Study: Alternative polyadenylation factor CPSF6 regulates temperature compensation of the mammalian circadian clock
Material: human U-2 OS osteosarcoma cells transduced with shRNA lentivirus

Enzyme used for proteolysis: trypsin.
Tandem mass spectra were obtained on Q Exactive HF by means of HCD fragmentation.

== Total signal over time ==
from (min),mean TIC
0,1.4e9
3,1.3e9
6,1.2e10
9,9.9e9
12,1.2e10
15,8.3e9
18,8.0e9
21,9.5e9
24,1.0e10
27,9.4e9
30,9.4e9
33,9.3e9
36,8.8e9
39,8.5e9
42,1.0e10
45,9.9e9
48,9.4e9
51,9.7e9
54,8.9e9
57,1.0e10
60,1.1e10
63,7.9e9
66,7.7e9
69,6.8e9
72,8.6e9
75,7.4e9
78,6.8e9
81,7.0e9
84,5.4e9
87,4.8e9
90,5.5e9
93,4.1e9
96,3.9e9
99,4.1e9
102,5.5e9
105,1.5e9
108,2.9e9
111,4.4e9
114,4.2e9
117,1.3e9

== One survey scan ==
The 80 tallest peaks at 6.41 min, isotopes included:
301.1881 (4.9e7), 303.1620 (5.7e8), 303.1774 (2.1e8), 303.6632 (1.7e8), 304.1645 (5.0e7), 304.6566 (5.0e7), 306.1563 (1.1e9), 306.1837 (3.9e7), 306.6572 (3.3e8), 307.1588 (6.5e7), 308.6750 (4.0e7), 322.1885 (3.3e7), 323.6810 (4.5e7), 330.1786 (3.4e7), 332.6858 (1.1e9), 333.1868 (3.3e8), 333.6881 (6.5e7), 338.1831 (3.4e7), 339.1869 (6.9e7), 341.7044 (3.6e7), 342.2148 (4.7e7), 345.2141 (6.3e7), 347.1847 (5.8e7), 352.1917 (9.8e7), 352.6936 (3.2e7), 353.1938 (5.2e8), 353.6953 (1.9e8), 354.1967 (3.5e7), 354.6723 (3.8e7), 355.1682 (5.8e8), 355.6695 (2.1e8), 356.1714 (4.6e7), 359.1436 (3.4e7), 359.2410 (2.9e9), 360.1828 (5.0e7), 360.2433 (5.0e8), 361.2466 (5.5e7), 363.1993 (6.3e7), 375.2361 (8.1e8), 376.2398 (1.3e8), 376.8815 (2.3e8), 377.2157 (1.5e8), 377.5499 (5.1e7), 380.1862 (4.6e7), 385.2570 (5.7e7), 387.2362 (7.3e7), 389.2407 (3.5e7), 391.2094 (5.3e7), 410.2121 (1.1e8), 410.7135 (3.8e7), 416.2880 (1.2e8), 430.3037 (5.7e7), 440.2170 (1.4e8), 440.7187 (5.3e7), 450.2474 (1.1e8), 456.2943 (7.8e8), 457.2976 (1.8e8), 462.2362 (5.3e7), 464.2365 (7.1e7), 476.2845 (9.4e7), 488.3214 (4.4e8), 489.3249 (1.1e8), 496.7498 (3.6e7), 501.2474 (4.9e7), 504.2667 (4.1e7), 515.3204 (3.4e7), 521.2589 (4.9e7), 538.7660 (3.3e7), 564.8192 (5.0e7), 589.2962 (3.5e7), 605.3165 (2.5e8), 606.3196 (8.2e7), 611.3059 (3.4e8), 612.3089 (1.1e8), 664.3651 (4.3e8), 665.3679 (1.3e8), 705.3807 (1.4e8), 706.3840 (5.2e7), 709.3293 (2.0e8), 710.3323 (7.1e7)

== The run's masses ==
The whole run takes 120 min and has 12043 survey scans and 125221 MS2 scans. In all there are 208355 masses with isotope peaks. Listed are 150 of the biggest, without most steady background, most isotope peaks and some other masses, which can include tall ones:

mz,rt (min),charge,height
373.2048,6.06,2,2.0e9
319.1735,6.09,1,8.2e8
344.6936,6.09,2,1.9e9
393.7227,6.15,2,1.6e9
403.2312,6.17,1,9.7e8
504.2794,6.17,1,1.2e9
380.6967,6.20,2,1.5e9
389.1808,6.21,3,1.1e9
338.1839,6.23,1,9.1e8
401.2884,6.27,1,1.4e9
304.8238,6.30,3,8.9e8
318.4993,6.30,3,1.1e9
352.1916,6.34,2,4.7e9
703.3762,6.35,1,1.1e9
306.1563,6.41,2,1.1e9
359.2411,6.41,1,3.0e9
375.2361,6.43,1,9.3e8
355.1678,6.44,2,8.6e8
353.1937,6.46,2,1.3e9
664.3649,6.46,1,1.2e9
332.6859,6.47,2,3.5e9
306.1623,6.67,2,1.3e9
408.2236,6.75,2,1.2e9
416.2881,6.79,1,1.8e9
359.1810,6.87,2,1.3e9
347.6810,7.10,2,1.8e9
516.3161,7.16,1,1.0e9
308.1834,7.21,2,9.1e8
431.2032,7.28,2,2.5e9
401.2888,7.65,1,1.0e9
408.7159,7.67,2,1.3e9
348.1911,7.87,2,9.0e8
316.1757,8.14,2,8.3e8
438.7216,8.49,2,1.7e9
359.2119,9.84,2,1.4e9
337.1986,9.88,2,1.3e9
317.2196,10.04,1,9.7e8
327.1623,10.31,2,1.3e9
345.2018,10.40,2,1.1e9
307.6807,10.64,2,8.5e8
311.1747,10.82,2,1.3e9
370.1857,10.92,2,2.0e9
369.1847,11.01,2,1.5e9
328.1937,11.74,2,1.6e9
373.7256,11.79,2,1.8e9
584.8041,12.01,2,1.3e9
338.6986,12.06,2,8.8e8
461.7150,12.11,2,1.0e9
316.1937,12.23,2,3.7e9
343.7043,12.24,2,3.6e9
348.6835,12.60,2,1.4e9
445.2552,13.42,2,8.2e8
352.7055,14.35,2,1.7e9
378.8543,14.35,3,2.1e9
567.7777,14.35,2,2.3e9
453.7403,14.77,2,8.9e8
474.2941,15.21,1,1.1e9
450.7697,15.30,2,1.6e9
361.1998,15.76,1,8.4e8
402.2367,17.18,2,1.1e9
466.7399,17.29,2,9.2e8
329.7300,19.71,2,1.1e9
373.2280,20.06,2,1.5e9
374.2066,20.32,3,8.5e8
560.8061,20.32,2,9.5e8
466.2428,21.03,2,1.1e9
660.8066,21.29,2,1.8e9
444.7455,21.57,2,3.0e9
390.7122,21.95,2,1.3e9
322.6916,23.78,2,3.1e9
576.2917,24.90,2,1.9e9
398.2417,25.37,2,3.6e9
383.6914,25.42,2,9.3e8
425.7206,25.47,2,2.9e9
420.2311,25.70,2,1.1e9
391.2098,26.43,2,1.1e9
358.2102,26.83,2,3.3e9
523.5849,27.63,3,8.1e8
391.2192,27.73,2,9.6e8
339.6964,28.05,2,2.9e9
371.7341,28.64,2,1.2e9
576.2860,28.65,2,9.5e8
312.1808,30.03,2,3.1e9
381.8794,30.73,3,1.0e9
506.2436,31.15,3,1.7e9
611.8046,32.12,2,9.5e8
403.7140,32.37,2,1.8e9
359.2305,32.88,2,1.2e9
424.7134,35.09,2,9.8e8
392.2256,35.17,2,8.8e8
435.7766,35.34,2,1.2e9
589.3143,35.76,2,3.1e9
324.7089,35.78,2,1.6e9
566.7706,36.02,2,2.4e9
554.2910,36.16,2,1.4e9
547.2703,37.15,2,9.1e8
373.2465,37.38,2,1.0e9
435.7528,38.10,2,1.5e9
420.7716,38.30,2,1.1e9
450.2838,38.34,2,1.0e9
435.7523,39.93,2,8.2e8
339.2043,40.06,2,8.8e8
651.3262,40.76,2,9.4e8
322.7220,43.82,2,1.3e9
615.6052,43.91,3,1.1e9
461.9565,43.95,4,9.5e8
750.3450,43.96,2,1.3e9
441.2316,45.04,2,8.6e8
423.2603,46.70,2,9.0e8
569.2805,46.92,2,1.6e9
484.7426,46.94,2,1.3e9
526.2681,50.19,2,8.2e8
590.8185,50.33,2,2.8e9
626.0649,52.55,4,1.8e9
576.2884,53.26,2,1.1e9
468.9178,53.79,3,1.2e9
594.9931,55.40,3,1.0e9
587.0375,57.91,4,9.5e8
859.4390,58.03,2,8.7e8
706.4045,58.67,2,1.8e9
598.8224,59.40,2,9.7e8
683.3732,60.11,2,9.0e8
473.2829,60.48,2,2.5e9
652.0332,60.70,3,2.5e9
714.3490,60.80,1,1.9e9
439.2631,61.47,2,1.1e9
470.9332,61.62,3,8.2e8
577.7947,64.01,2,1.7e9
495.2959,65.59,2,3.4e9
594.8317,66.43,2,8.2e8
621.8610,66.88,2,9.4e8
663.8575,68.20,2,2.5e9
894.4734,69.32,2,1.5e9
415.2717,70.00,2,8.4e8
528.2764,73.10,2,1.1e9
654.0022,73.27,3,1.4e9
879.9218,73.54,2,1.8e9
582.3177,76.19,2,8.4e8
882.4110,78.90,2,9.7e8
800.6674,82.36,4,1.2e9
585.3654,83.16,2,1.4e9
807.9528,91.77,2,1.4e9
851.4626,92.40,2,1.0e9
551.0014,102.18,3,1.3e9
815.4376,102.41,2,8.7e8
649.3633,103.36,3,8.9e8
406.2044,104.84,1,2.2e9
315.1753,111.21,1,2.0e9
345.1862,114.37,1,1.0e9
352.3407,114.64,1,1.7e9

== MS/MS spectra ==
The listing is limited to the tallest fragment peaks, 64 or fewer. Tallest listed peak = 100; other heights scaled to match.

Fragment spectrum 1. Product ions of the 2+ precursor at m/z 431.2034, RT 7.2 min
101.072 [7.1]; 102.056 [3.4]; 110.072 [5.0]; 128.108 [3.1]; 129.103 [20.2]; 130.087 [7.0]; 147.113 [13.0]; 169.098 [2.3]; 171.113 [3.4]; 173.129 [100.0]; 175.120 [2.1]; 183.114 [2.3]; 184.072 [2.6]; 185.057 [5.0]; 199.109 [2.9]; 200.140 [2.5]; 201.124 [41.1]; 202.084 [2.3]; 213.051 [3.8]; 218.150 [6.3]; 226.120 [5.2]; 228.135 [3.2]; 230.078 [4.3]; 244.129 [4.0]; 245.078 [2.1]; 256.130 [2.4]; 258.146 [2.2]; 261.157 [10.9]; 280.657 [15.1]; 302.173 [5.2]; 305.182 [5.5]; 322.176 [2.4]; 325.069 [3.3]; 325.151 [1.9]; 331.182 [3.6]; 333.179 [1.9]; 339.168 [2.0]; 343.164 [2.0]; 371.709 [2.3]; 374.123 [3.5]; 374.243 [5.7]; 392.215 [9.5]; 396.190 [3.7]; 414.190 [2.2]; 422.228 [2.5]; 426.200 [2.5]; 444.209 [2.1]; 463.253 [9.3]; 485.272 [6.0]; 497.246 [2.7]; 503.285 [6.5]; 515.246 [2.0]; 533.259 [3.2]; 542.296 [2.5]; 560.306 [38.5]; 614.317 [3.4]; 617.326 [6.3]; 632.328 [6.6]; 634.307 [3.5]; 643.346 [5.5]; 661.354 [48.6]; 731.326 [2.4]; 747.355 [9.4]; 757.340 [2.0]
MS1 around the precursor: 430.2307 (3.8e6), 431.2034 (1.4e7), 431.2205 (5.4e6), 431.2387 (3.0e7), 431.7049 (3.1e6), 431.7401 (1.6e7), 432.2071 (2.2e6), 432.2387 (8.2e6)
Ions assigned: 102.056 [immonium E]; 129.103 [y1-H2O]; 130.087 [y1-NH3]; 147.113 [y1]; 202.084 [a2]; 213.051 [b2-NH3]; 230.078 [b2]; 244.129 [y2-NH3]; 261.157 [y2]; 374.243 [y3]; 485.272 [y4-H2O]; 503.285 [y4]; 614.317 [y5-H2O]; 632.328 [y5]; 747.355 [y6]
Rank 1: NDEELNK
Chance of being right: 0.99
From: Histone H2AX (H2AX, P16104) (or a close relative)

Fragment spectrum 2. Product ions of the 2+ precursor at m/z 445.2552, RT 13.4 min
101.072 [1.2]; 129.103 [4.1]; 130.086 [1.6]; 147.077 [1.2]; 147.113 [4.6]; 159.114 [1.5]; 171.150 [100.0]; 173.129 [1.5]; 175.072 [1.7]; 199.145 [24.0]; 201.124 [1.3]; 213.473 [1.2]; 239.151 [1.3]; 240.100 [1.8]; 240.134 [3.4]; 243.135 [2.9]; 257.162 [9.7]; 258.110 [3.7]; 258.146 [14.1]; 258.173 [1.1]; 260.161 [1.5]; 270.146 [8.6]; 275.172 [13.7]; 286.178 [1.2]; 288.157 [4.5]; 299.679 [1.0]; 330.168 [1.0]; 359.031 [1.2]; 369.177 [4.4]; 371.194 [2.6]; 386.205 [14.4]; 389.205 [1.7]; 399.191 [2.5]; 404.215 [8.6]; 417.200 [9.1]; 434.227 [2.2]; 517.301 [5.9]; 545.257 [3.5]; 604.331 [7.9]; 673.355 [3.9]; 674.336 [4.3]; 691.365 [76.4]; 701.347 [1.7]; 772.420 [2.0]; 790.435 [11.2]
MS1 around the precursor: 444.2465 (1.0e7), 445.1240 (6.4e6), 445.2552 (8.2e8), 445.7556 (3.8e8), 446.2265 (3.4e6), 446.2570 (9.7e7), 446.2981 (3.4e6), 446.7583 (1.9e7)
Ions assigned: 101.072 [immonium Q]; 129.103 [y1-H2O]; 130.086 [y1-NH3]; 147.077 [int. SS-CO]; 147.113 [y1]; 171.150 [a2]; 173.129 [int. SI-CO]; 175.072 [int. SS]; 199.145 [b2]; 201.124 [int. SI]; 240.100 [int. EQ-H2O]; 243.135 [int. IE]; 257.162 [y2-H2O]; 258.110 [int. EQ]; 258.146 [y2-NH3]; 270.146 [int. SSI-H2O]; 275.172 [y2]; 286.178 [b3]; 288.157 [int. SSI]; 330.168 [int. SIE]; 371.194 [int. IEQ]; 386.205 [y3-H2O]; 404.215 [y3]; 417.200 [int. SSIE]; 517.301 [y4]; 604.331 [y5]; 673.355 [y6-H2O]; 674.336 [y6-NH3]; 691.365 [y6]; 772.420 [y7-H2O]; 790.435 [y7]
Rank 1: VVSSIEQK
Chance of being right: 0.99
From: 14-3-3 protein zeta/delta (YWHAZ, P63104)

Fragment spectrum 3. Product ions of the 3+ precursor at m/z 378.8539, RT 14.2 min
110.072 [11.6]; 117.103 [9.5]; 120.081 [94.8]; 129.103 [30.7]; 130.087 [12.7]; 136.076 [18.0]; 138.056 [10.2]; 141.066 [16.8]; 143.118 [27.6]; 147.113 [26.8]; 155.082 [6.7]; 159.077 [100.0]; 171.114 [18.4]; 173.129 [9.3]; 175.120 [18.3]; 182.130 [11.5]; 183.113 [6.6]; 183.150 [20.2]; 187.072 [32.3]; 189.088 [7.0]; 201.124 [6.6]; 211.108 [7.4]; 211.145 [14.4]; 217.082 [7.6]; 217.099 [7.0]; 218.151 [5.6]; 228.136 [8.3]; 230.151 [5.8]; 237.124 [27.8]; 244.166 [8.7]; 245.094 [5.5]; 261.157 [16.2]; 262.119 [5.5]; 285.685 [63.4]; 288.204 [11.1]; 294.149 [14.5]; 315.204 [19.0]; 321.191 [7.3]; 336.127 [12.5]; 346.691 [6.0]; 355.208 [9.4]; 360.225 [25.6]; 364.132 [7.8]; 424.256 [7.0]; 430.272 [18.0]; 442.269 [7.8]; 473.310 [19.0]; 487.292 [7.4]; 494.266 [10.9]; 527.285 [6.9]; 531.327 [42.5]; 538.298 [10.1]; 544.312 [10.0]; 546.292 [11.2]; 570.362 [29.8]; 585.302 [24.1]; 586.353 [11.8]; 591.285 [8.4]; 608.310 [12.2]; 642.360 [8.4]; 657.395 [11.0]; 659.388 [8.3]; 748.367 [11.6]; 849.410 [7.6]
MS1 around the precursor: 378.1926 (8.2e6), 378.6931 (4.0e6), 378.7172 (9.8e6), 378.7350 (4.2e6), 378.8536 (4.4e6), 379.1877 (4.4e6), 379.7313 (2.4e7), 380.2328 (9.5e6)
Ions assigned: 110.072 [immonium H]; 129.103 [y1-H2O]; 130.087 [y1-NH3]; 136.076 [immonium Y]; 147.113 [y1]; 159.077 [a2]; 187.072 [b2]; 201.124 [y2-NH3]; 218.151 [y2]; 355.208 [y3]; 585.302 [y5]; 748.367 [y6]; 849.410 [y7]
Rank 1: DAVTYTEHAK
Chance of being right: 0.99
From: Histone H4 (H4C1, P62805)
Probable second peptide in the scan: VAVATPAK (2+, m/z 378.74): 171.114 [b2]; 315.204 [y3]; 442.269 [b5]; 487.292 [y5]; 657.395 [y7]

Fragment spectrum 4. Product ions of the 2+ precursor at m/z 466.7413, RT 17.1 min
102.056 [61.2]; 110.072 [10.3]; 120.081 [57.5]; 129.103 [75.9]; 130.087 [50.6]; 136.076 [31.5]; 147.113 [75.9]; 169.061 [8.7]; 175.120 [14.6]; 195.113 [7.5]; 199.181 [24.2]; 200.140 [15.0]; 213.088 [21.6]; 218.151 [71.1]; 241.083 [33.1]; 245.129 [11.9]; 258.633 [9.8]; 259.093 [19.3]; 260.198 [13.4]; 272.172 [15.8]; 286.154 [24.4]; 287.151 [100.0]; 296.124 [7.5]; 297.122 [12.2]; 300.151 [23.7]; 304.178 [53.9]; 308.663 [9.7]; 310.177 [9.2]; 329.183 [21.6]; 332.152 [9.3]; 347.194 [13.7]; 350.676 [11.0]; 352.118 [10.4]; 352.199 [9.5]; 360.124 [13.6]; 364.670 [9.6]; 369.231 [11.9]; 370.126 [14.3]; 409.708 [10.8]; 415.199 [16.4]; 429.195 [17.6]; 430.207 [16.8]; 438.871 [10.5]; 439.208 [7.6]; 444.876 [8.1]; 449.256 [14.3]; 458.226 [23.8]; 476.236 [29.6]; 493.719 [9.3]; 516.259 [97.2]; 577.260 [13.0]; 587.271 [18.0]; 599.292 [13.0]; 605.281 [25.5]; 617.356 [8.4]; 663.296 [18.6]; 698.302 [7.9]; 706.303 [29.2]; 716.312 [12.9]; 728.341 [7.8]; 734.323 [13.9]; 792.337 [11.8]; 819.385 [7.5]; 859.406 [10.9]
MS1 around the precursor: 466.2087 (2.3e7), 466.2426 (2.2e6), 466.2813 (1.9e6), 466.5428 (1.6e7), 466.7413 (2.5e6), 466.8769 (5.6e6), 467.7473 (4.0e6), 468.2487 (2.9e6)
Ions assigned: 102.056 [immonium E]; 129.103 [y1-H2O]; 130.087 [y1-NH3]; 147.113 [y1]; 200.140 [b2]; 218.151 [y2]; 329.183 [y3-H2O]; 347.194 [y3]; 458.226 [parent-NH3++]; 476.236 [y4]; 587.271 [y5-H2O]; 605.281 [y5]; 698.302 [b6-NH3]; 716.312 [y6-NH3]
Rank 1: KAQEEEAK
Chance of being right: 0.99
From: S phase cyclin A-associated protein in the endoplasmic reticulum (SCAPER, Q9BY12)

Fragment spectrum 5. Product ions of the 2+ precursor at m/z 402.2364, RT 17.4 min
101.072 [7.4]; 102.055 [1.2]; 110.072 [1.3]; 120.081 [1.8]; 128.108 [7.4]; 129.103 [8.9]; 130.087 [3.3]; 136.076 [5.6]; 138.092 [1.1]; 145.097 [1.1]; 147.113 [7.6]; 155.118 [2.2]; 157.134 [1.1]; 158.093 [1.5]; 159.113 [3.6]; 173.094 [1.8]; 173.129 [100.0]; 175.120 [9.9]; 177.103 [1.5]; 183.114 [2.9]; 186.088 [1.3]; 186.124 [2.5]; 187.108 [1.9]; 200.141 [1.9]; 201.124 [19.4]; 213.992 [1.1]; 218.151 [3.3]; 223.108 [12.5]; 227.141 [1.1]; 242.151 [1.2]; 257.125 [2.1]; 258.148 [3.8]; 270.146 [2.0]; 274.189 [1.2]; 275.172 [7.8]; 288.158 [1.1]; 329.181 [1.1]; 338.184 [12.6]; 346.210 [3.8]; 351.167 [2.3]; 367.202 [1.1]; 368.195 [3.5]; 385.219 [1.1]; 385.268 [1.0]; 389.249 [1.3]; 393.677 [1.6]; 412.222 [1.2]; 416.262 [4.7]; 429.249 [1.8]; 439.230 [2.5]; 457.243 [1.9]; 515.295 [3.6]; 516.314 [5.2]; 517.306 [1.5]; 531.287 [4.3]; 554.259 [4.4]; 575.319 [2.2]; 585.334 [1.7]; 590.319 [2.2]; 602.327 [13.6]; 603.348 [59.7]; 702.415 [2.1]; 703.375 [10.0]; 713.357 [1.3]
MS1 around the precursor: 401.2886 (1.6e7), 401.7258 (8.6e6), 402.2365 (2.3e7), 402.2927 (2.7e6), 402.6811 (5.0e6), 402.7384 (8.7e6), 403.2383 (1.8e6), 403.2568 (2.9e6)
Ions assigned: 129.103 [y1-H2O]; 130.087 [y1-NH3]; 147.113 [y1]; 159.113 [int. VS-CO]; 173.129 [a2]; 183.114 [b2-H2O]; 186.088 [int. GAG]; 187.108 [int. VS]; 200.141 [y2-H2O]; 201.124 [b2]; 218.151 [y2]; 242.151 [int. LGA]; 257.125 [int. GAGA]; 258.148 [y3-NH3]; 270.146 [b3-H2O]; 275.172 [y3]; 288.158 [b3]; 329.181 [y4-NH3]; 346.210 [y4]; 516.314 [y6]; 585.334 [y7-H2O]; 603.348 [y7]; 702.415 [y8]
Rank 1: TVSLGAGAK
Chance of being right: 0.99
From: Nucleophosmin (NPM1, P06748)

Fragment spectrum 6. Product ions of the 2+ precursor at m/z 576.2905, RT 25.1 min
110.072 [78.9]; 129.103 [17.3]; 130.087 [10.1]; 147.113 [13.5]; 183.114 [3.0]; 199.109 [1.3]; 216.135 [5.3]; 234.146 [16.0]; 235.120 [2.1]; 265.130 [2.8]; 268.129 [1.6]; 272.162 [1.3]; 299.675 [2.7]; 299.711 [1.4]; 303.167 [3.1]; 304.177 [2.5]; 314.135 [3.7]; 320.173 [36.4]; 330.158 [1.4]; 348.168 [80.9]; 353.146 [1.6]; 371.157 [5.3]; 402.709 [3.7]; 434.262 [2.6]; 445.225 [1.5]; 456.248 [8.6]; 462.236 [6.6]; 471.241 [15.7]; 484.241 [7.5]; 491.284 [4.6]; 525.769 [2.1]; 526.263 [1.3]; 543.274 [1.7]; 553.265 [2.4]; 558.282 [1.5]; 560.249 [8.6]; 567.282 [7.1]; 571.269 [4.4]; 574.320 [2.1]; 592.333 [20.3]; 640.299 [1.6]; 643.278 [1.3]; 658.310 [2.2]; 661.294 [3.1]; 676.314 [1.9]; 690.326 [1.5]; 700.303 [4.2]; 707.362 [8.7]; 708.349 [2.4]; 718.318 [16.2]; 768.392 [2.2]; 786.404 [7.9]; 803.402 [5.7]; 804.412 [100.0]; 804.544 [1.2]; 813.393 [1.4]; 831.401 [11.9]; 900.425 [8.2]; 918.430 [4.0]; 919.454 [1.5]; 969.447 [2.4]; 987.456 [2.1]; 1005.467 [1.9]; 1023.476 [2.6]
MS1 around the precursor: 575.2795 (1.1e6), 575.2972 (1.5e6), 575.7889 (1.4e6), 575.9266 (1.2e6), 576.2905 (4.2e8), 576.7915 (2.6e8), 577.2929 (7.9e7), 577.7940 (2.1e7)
Ions assigned: 110.072 [immonium H]; 129.103 [y1-H2O]; 130.087 [y1-NH3]; 147.113 [y1]; 183.114 [a2]; 216.135 [y2-H2O]; 234.146 [y2]; 235.120 [int. HP]; 272.162 [int. TGI]; 303.167 [y3-H2O]; 314.135 [int. PDT]; 320.173 [a3]; 330.158 [b3-H2O]; 348.168 [b3]; 371.157 [int. PDTG]; 402.709 [y8++]; 434.262 [y4]; 445.225 [b4]; 462.236 [y9-H2O++]; 471.241 [y9++]; 484.241 [int. PDTGI]; 491.284 [y5]; 560.249 [b5]; 567.282 [parent-H2O++]; 574.320 [y6-H2O]; 592.333 [y6]; 661.294 [b6]; 690.326 [y7-NH3]; 700.303 [b7-H2O]; 707.362 [y7]; 718.318 [b7]; 786.404 [y8-H2O]; 803.402 [a8]; 804.412 [y8]; 813.393 [b8-H2O]; 831.401 [b8]; 900.425 [b9-H2O]; 918.430 [b9]; 987.456 [b10-H2O]; 1005.467 [b10]
Rank 1: [Gln->pyro-Glu]-QVHPDTGISSK
Chance of being right: 0.99
From: Histone H2B type 1-D (H2BC5, P58876) (or a close relative)

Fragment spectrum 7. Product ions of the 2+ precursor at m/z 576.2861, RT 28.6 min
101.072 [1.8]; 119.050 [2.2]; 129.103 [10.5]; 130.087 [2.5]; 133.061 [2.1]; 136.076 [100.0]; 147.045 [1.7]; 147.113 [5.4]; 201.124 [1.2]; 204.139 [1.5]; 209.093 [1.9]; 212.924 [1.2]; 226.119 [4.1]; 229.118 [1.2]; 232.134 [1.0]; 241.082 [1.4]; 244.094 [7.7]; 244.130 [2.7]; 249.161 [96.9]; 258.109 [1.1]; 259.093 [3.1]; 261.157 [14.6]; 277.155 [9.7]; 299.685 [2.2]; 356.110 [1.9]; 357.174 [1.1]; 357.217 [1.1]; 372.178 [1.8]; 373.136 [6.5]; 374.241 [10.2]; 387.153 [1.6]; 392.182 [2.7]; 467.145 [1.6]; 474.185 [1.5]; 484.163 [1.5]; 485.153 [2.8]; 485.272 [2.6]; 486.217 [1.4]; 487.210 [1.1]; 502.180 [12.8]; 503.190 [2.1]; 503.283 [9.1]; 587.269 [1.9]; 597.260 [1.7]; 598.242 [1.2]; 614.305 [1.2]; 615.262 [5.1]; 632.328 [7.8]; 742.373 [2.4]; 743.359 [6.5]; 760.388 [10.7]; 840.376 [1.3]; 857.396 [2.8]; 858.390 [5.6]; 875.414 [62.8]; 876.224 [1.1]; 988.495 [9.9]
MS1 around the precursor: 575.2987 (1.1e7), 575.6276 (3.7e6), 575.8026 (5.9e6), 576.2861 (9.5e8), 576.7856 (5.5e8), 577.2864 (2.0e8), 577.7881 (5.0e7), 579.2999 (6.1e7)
Ions assigned: 101.072 [immonium Q]; 129.103 [y1-H2O]; 130.087 [y1-NH3]; 136.076 [immonium Y]; 147.113 [y1]; 201.124 [int. ID-CO]; 229.118 [int. ID]; 241.082 [int. EE-H2O]; 244.094 [int. DQ]; 244.130 [y2-NH3]; 249.161 [a2]; 258.109 [int. QE]; 259.093 [int. EE]; 261.157 [y2]; 277.155 [b2]; 357.217 [y3-NH3]; 372.178 [int. EEL]; 373.136 [int. DQE]; 374.241 [y3]; 387.153 [int. QEE]; 392.182 [b3]; 485.272 [y4-H2O]; 502.180 [int. DQEE]; 503.283 [y4]; 632.328 [y5]; 742.373 [y6-H2O]; 743.359 [y6-NH3]; 760.388 [y6]; 857.396 [y7-H2O]; 858.390 [y7-NH3]; 875.414 [y7]; 988.495 [y8]
Rank 1: YIDQEELNK
Chance of being right: 0.99
From: Heat shock protein HSP 90-beta (HSP90AB1, P08238) (or a close relative)

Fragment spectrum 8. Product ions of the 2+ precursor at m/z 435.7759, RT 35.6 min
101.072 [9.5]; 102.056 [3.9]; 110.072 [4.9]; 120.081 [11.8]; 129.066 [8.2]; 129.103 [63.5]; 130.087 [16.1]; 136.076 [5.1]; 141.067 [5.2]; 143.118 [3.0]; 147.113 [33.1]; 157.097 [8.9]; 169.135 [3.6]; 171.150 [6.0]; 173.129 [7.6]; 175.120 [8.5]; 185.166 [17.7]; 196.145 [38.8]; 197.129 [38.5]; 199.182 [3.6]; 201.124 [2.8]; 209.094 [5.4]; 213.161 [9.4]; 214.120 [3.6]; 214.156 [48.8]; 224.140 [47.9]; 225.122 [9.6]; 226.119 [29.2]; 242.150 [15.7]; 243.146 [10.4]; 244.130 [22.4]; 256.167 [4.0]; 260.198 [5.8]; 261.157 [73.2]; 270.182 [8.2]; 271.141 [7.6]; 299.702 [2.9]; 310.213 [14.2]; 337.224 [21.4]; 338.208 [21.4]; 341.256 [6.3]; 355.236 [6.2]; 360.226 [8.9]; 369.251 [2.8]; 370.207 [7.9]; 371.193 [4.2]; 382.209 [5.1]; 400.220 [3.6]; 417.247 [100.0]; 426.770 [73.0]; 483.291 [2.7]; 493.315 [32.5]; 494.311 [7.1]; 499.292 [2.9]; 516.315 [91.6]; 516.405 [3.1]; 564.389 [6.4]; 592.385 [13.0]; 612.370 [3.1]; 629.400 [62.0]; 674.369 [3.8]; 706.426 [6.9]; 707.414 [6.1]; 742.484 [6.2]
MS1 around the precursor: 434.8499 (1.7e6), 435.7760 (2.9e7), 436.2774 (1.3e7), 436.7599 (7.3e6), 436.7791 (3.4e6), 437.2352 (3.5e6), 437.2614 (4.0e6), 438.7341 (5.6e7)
Ions assigned: 101.072 [a1]; 129.103 [y1-H2O]; 130.087 [y1-NH3]; 147.113 [y1]; 157.097 [int. VG]; 185.166 [int. IV-CO]; 213.161 [int. IV]; 214.120 [int. VN]; 214.156 [a2]; 224.140 [b2-H2O]; 225.122 [b2-NH3]; 242.150 [b2]; 243.146 [y2-H2O]; 244.130 [y2-NH3]; 256.167 [int. VGV]; 261.157 [y2]; 270.182 [int. IVG]; 271.141 [int. GVN]; 337.224 [b3-H2O]; 338.208 [b3-NH3]; 355.236 [b3]; 360.226 [y3]; 369.251 [int. IVGV]; 370.207 [int. VGVN]; 400.220 [y4-NH3]; 417.247 [y4]; 426.770 [parent-H2O++]; 493.315 [b5-H2O]; 499.292 [y5-NH3]; 516.315 [y5]; 592.385 [b6-H2O]; 612.370 [y6-NH3]; 629.400 [y6]; 706.426 [b7-H2O]; 707.414 [b7-NH3]; 742.484 [y7]
Rank 1: QLIVGVNK
Chance of being right: 0.98
From: Elongation factor 1-alpha 1 (EEF1A1, P68104) (or a close relative)

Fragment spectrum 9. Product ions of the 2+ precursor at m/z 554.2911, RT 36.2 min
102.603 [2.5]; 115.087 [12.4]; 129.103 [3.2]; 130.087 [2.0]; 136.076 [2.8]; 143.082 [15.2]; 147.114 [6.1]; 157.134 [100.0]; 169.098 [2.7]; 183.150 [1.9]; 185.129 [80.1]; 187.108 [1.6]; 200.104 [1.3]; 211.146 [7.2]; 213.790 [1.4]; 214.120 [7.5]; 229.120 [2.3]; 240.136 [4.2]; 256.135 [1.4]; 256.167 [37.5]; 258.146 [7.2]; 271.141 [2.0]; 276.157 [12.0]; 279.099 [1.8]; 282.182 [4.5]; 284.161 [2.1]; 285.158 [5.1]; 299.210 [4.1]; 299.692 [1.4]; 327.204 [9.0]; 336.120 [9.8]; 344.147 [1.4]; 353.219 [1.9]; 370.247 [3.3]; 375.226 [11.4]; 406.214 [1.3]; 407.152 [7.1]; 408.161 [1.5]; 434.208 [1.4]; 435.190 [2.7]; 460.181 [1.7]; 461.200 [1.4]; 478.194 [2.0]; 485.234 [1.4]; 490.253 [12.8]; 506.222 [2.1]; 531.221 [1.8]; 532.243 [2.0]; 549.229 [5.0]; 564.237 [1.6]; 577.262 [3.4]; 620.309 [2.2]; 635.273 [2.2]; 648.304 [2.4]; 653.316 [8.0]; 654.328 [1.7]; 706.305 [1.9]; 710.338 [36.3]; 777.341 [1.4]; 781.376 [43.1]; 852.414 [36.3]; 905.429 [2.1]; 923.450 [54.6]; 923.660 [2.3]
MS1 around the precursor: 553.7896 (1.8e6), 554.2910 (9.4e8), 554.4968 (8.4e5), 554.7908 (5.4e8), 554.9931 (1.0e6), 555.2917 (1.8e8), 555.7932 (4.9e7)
Ions assigned: 115.087 [int. AA-CO]; 129.103 [y1-H2O]; 130.087 [y1-NH3]; 136.076 [immonium Y]; 143.082 [int. AA]; 147.114 [y1]; 157.134 [a2]; 185.129 [b2]; 200.104 [int. AAG]; 214.120 [int. AAA]; 229.120 [int. VE]; 256.167 [b3]; 258.146 [y2-H2O]; 271.141 [int. AAAG]; 276.157 [y2]; 279.099 [int. YD]; 299.210 [a4]; 327.204 [b4]; 336.120 [int. GYD]; 344.147 [int. DVE]; 375.226 [y3]; 435.190 [int. GYDV]; 490.253 [y4]; 653.316 [y5]; 710.338 [y6]; 781.376 [y7]; 852.414 [y8]; 923.450 [y9]
Rank 1: ALAAAGYDVEK
Chance of being right: 0.99
From: Histone H1.4 (H1-4, P10412) (or a close relative)

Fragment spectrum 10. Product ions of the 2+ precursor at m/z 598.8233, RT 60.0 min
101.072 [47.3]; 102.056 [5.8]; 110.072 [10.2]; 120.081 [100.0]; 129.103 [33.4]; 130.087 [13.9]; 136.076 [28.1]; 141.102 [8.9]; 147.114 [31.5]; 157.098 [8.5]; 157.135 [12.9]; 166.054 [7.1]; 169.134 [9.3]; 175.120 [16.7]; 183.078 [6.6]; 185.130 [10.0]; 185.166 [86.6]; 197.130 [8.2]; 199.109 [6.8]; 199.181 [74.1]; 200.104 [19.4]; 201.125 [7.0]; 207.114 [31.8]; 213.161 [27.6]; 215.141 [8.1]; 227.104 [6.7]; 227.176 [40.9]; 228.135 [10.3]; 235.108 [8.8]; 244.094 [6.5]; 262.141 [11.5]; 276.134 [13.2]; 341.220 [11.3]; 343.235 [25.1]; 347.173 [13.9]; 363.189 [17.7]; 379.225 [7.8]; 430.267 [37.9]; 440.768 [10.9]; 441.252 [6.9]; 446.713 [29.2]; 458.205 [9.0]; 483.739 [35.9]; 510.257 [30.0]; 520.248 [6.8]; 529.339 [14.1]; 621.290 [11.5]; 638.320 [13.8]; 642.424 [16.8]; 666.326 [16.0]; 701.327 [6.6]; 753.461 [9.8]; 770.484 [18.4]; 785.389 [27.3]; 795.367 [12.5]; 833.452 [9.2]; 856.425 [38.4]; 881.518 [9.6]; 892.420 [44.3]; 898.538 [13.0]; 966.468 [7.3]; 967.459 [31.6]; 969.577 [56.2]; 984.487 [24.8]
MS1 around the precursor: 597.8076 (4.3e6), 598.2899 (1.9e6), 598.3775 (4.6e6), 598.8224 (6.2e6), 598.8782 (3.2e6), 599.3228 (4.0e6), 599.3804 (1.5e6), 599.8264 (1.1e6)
Ions assigned: 101.072 [immonium Q]; 120.081 [immonium F]; 129.103 [y1-H2O]; 130.087 [y1-NH3]; 147.114 [y1]; 185.166 [a2]; 213.161 [b2]; 262.141 [y2]; 341.220 [b3]; 347.173 [int. QAF]; 363.189 [y3]; 483.739 [y8-H2O++]; 510.257 [y4]; 621.290 [y5-NH3]; 638.320 [y5]; 785.389 [y6]; 856.425 [y7]; 966.468 [y8-H2O]; 967.459 [y8-NH3]; 984.487 [y8]
Rank 1: LVQAFQFTDK
Chance of being right: 0.99
From: Peroxiredoxin-1 (PRDX1, Q06830)
Probable second peptide in the scan: LLAQQLVSPVK (2+, m/z 598.38): 227.176 [b2]; 343.235 [y3]; 430.267 [y4]; 529.339 [y5]; 642.424 [y6]; 770.484 [y7]; 898.538 [y8]; 969.577 [y9]

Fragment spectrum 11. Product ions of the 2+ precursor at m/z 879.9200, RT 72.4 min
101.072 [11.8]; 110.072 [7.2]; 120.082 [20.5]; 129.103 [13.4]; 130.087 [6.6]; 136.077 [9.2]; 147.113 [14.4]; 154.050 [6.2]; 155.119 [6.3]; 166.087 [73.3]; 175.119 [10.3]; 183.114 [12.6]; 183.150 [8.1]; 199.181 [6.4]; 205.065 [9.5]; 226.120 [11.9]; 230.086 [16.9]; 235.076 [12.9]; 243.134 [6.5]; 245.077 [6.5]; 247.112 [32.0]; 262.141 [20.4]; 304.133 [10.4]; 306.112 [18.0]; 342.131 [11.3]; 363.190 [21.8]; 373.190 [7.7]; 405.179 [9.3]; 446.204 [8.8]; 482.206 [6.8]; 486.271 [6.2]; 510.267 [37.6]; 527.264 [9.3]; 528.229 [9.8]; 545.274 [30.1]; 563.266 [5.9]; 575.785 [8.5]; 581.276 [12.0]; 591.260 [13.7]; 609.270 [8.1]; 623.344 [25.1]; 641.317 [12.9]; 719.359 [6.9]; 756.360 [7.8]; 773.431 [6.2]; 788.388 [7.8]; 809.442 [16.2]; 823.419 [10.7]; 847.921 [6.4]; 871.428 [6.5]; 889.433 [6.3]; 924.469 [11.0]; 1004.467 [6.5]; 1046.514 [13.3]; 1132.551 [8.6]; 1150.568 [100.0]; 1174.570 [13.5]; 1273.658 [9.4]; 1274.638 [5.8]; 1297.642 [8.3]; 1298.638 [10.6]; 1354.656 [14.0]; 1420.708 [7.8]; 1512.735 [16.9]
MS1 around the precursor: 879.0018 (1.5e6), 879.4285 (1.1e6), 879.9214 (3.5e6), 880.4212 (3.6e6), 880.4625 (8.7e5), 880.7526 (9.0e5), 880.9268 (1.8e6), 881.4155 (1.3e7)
Ions assigned: 101.072 [immonium Q]; 120.082 [immonium F]; 136.077 [immonium Y]; 175.119 [y1]
Rank 1: ESLTSFYQEEIQER
Chance of being right: 0.60
From: Kinesin-like protein KIF20A (KIF20A, O95235), if the peptide is right

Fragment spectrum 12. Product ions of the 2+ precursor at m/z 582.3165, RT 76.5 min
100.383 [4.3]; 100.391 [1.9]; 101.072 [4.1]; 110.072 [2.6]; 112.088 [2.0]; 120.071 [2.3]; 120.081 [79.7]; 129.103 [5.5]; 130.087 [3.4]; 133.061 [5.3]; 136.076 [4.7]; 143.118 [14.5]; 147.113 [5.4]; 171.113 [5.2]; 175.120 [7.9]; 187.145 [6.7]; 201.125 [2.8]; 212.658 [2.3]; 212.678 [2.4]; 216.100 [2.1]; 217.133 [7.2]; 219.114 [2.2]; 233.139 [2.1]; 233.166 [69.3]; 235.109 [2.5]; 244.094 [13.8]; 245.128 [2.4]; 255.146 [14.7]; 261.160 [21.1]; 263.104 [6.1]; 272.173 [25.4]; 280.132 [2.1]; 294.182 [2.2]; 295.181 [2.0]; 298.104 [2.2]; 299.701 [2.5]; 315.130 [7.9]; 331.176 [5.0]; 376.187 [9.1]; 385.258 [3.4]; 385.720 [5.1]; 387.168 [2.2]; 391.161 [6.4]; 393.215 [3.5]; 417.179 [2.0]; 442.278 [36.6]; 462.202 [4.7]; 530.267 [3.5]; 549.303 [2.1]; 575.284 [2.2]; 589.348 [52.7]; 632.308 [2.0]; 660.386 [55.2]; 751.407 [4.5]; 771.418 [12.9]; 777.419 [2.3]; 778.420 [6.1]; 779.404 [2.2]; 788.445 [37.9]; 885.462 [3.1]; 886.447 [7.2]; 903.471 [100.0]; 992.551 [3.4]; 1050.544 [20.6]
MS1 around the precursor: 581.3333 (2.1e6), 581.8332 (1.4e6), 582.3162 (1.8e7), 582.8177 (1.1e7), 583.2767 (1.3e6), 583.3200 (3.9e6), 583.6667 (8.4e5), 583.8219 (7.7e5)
Ions assigned: 101.072 [immonium Q]; 112.088 [immonium R-NH3]; 120.081 [immonium F]; 143.118 [int. GL-CO]; 171.113 [int. GL]; 175.120 [y1]; 216.100 [int. DQ-CO]; 219.114 [int. AF]; 233.166 [a2]; 235.109 [int. FD-CO]; 244.094 [int. DQ]; 255.146 [y2-NH3]; 261.160 [b2]; 263.104 [int. FD]; 272.173 [y2]; 295.181 [y5++]; 315.130 [int. DQA]; 376.187 [b3]; 385.258 [y3]; 391.161 [int. FDQ]; 442.278 [y4]; 462.202 [int. FDQA]; 575.284 [b5]; 589.348 [y5]; 660.386 [y6]; 771.418 [y7-NH3]; 788.445 [y7]; 885.462 [y8-H2O]; 886.447 [y8-NH3]; 903.471 [y8]; 1050.544 [y9]
Rank 1: LFDQAFGLPR
Chance of being right: 0.99
From: Heat shock protein beta-1 (HSPB1, P04792)

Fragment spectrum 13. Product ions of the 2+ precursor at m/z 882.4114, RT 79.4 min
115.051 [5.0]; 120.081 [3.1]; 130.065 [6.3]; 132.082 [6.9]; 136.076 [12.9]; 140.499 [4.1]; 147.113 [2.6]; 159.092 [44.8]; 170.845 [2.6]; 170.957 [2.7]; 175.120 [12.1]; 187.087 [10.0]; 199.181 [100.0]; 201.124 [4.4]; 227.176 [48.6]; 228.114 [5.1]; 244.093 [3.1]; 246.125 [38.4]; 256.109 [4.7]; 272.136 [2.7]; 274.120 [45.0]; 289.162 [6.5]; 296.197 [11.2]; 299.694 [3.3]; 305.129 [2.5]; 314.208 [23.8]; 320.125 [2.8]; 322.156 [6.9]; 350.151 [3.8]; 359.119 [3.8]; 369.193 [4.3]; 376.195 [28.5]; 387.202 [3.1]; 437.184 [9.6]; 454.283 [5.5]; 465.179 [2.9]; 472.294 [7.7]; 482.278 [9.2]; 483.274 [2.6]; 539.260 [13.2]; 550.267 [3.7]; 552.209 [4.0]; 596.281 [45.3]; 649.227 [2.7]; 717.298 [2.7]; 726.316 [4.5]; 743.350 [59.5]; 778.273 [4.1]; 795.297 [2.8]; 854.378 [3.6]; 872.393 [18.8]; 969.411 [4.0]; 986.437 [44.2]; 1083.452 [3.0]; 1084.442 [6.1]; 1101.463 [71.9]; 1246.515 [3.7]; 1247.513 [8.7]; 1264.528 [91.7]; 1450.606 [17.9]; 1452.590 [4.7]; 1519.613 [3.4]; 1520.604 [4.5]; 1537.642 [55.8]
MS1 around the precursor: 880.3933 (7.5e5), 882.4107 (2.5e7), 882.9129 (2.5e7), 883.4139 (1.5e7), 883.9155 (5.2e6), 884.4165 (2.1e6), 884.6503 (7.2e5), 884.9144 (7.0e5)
Ions assigned: 120.081 [immonium F]; 136.076 [immonium Y]; 159.092 [immonium W]; 175.120 [y1]; 199.181 [a2]; 201.124 [int. IS]; 227.176 [b2]; 244.093 [int. NE]; 246.125 [int. SW-CO]; 256.109 [int. SW-H2O]; 272.136 [y2-NH3]; 274.120 [int. SW]; 289.162 [y2]; 296.197 [b3-H2O]; 314.208 [b3]; 322.156 [int. WY-CO]; 350.151 [int. WY]; 359.119 [int. DNE]; 369.193 [int. ISW-H2O]; 376.195 [y3]; 387.202 [int. ISW]; 437.184 [int. SWY]; 465.179 [int. WYD]; 482.278 [b4-H2O]; 539.260 [y4]; 550.267 [int. ISWY]; 552.209 [int. SWYD]; 596.281 [y5]; 717.298 [y11-NH3++]; 743.350 [y6]; 854.378 [y7-H2O]; 872.393 [y7]; 969.411 [y8-NH3]; 986.437 [y8]; 1083.452 [y9-H2O]; 1084.442 [y9-NH3]; 1101.463 [y9]; 1246.515 [y10-H2O]; 1264.528 [y10]; 1450.606 [y11]; 1520.604 [y12-NH3]; 1537.642 [y12]
Rank 1: LISWYDNEFGYSNR
Chance of being right: 0.99
From: Glyceraldehyde-3-phosphate dehydrogenase (GAPDH, P04406)

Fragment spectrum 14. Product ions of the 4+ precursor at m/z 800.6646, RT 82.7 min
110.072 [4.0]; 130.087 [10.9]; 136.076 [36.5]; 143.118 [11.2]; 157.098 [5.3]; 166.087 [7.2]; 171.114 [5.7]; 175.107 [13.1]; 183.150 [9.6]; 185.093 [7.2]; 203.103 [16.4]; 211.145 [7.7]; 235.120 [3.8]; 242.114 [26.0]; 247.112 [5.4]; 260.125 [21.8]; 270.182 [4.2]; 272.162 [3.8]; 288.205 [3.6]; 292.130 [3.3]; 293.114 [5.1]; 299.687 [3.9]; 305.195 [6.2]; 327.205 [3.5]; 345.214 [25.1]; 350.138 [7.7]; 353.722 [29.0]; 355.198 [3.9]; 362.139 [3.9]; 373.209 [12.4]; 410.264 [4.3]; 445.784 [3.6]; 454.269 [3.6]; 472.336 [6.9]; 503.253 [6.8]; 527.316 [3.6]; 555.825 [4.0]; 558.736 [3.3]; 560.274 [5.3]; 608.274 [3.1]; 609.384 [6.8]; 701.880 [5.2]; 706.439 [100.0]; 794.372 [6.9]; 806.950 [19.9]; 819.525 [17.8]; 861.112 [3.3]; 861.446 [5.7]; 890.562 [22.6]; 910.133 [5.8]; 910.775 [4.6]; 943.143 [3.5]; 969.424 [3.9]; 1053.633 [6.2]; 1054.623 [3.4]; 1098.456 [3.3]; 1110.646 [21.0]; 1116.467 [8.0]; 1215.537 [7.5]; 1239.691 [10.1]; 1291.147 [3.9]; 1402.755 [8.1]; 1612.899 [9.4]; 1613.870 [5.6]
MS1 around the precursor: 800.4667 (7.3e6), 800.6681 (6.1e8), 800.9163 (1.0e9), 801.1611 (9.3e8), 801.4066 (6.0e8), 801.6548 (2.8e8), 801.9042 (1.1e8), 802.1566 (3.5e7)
Ions assigned: 110.072 [immonium H]; 136.076 [immonium Y]; 143.118 [int. GI-CO]; 157.098 [int. GV]; 171.114 [int. GI]; 175.107 [a2]; 183.150 [int. PI-CO]; 185.093 [b2-H2O]; 203.103 [b2]; 211.145 [int. PI]; 235.120 [int. PH]; 242.114 [b3-H2O]; 247.112 [int. VM[Oxidation]]; 260.125 [b3]; 270.182 [int. GIV]; 272.162 [int. TGI]; 288.205 [y2]; 292.130 [int. GYA]; 293.114 [int. YE]; 305.195 [y5++]; 345.214 [y6-NH3++]; 350.138 [int. YEG]; 353.722 [y6++]; 355.198 [b4-H2O]; 362.139 [int. VM[Oxidation]D]; 373.209 [b4]; 410.264 [y7++]; 445.784 [y8++]; 454.269 [b5-H2O]; 503.253 [int. PIYE]; 527.316 [y9++]; 555.825 [y10++]; 560.274 [int. PIYEG]; 609.384 [y5]; 701.880 [y12++]; 706.439 [y6]; 794.372 [b16++]; 806.950 [y14++]; 819.525 [y7]; 861.112 [y24+++]; 861.446 [y24+++ M+1]; 890.562 [y8]; 943.143 [y26+++]; 1053.633 [y9]; 1110.646 [y10]; 1239.691 [y11]; 1291.147 [y24++]; 1402.755 [y12]; 1612.899 [y14]
Rank 1: TTGIVM[Oxidation]DSGDGVTHTVPIYEGYALPHAILR
Chance of being right: 0.99
From: Actin, cytoplasmic 2 (ACTG1, P63261) (or a close relative)

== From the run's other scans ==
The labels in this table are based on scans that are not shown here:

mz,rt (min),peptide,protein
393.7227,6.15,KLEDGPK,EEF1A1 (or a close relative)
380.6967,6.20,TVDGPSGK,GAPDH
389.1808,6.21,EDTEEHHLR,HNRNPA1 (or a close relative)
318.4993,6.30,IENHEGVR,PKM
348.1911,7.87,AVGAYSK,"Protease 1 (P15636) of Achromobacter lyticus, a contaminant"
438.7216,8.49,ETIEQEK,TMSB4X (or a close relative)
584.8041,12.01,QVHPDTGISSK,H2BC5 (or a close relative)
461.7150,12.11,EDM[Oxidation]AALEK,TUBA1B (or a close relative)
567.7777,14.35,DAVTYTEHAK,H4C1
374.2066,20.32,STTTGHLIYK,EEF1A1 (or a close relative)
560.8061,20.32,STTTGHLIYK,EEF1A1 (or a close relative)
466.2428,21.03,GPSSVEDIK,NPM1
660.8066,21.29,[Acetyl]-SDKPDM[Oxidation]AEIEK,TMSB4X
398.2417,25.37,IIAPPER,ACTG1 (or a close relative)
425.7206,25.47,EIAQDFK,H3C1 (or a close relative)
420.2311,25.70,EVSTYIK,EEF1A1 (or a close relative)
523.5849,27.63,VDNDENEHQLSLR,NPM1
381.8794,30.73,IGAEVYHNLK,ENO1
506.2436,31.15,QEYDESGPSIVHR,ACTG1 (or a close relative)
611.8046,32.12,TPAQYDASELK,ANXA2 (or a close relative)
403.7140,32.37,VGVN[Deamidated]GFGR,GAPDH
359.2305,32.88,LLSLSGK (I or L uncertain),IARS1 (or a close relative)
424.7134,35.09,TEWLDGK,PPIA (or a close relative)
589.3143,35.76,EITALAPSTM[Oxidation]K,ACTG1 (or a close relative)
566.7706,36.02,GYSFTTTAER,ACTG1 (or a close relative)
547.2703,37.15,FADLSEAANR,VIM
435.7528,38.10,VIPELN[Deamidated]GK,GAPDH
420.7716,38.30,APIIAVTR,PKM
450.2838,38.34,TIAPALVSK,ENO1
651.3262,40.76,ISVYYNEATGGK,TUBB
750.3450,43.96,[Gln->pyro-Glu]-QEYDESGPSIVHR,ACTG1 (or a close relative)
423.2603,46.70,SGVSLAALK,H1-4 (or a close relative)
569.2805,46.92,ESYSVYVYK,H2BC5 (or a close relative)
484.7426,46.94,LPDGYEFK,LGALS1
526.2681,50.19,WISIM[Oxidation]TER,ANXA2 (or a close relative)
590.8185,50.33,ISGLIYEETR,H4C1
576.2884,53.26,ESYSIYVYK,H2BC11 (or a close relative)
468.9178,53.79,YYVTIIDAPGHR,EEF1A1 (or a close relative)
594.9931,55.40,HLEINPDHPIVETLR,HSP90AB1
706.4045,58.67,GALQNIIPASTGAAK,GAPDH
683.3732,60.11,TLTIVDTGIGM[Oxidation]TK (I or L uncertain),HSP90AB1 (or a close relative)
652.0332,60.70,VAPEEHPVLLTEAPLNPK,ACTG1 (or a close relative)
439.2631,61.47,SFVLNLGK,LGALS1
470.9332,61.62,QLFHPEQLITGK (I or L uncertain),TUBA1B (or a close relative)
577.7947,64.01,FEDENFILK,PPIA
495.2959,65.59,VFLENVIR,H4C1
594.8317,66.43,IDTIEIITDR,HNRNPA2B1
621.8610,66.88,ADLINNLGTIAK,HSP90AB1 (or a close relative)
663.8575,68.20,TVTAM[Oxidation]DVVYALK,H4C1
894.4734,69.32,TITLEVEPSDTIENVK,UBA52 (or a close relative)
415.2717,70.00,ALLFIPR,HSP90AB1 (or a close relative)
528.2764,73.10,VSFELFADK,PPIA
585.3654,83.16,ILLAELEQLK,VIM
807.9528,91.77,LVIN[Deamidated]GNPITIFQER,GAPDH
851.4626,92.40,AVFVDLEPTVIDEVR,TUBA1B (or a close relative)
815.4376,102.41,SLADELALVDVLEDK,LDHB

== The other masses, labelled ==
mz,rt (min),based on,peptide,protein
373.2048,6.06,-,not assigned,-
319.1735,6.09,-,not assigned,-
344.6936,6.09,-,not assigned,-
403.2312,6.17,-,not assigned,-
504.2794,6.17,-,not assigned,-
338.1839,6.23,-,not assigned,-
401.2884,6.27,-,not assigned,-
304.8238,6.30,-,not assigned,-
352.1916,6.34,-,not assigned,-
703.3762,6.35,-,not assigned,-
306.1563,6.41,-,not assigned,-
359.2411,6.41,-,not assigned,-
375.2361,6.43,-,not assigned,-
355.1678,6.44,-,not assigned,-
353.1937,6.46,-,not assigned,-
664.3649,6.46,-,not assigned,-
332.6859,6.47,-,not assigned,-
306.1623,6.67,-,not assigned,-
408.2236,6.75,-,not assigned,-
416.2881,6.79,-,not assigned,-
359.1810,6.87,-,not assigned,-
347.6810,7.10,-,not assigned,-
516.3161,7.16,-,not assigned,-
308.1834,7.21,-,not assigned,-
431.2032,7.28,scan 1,NDEELNK,H2AX (or a close relative)
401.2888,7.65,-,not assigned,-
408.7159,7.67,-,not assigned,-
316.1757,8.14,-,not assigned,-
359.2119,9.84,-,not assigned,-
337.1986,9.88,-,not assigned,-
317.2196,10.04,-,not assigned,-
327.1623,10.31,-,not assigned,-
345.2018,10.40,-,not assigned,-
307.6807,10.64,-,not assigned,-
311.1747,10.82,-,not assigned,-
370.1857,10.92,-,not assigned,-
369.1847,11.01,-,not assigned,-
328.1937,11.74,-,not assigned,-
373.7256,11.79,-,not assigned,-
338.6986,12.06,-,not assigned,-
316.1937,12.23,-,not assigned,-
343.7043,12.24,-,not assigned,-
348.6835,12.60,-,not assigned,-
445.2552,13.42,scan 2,VVSSIEQK,YWHAZ
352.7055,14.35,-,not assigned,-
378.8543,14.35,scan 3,DAVTYTEHAK,H4C1
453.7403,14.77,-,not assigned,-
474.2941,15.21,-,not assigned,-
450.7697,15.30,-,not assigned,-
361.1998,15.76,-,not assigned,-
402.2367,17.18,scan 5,TVSLGAGAK,NPM1
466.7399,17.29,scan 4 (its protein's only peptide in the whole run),KAQEEEAK,SCAPER (rests on one peptide)
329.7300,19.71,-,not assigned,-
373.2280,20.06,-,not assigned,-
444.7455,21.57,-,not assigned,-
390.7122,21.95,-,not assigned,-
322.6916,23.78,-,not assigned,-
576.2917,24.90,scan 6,[Gln->pyro-Glu]-QVHPDTGISSK,H2BC5 (or a close relative)
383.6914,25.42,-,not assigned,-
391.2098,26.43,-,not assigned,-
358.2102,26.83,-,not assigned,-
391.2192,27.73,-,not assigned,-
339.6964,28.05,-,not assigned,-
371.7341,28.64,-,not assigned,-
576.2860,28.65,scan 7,YIDQEELNK,HSP90AB1 (or a close relative)
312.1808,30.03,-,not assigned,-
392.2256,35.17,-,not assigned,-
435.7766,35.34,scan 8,QLIVGVNK,EEF1A1 (or a close relative)
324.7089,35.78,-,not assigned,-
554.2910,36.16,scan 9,ALAAAGYDVEK,H1-4 (or a close relative)
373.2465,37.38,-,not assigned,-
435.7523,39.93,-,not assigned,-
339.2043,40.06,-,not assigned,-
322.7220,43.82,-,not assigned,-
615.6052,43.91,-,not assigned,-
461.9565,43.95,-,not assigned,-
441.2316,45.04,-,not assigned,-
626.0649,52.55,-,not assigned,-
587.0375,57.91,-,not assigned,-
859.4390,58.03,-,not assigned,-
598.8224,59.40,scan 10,LVQAFQFTDK,PRDX1
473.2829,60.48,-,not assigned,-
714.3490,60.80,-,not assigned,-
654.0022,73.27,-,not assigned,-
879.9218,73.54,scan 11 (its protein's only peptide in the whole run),ESLTSFYQEEIQER (uncertain),"KIF20A, if the peptide is right (rests on one peptide)"
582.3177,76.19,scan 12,LFDQAFGLPR,HSPB1
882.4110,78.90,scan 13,LISWYDNEFGYSNR,GAPDH
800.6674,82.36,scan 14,TTGIVM[Oxidation]DSGDGVTHTVPIYEGYALPHAILR,ACTG1 (or a close relative)
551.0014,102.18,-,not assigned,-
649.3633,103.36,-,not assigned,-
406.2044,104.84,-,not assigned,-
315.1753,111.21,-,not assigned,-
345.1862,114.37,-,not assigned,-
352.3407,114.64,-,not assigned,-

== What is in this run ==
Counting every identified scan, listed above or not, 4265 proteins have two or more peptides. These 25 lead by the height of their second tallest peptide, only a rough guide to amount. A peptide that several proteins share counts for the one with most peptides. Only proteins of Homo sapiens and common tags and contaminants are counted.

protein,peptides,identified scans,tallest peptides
"Histone H2B type 1-D (H2BC5, P58876) (or a close relative)",13,45,4.5e9 3.7e9 3.2e9
"Actin, cytoplasmic 2 (ACTG1, P63261) (or a close relative)",79,225,3.6e9 3.1e9 2.9e9
"Histone H4 (H4C1, P62805)",11,45,3.4e9 2.8e9 2.5e9
"Histone H3.1 (H3C1, P68431) (or a close relative)",5,9,2.9e9 2.7e9 4.1e8
"Histone H2AX (H2AX, P16104)",20,34,3.4e9 2.6e9 2.5e9
"Glyceraldehyde-3-phosphate dehydrogenase (GAPDH, P04406)",50,371,2.0e9 1.8e9 1.8e9
"Thymosin beta-4 (TMSB4X, P62328)",2,4,1.8e9 1.7e9
"Elongation factor 1-alpha 1 (EEF1A1, P68104) (or a close relative)",38,234,2.0e9 1.6e9 1.5e9
"Ubiquitin-ribosomal protein eL40 fusion protein (UBA52, P62987) (or a close relative)",8,40,1.5e9 1.4e9 1.1e9
"Histone H1.4 (H1-4, P10412)",7,20,1.8e9 1.4e9 1.1e9
"Pyruvate kinase PKM (PKM, P14618)",48,168,1.1e9 1.1e9 8.1e8
"Nucleophosmin (NPM1, P06748)",19,61,1.1e9 1.1e9 8.1e8
"Galectin-1 (LGALS1, P09382)",8,45,1.3e9 1.1e9 5.3e8
"Peptidyl-prolyl cis-trans isomerase A (PPIA, P62937)",10,38,1.7e9 1.1e9 9.8e8
"Heat shock protein HSP 90-beta (HSP90AB1, P08238)",66,246,1.2e9 1.0e9 1.0e9
"Alpha-enolase (ENO1, P06733)",30,144,1.0e9 1.0e9 1.0e9
"Tubulin alpha-1B chain (TUBA1B, P68363) (or a close relative)",46,137,1.4e9 1.0e9 1.0e9
"Tubulin beta chain (TUBB, P07437)",51,160,1.1e9 9.4e8 7.6e8
"Vimentin (VIM, P08670)",50,162,1.4e9 9.1e8 7.6e8
"Annexin A2 (ANXA2, P07355)",29,82,9.5e8 8.2e8 7.7e8
"Peroxiredoxin-1 (PRDX1, Q06830)",13,32,9.7e8 7.8e8 7.8e8
"L-lactate dehydrogenase B chain (LDHB, P07195)",17,43,8.7e8 7.5e8 6.6e8
"L-lactate dehydrogenase A chain (LDHA, P00338)",16,42,7.9e8 7.2e8 6.8e8
"Heat shock protein beta-1 (HSPB1, P04792)",26,72,8.4e8 7.1e8 6.3e8
"14-3-3 protein zeta/delta (YWHAZ, P63104)",15,29,8.2e8 6.6e8 6.1e8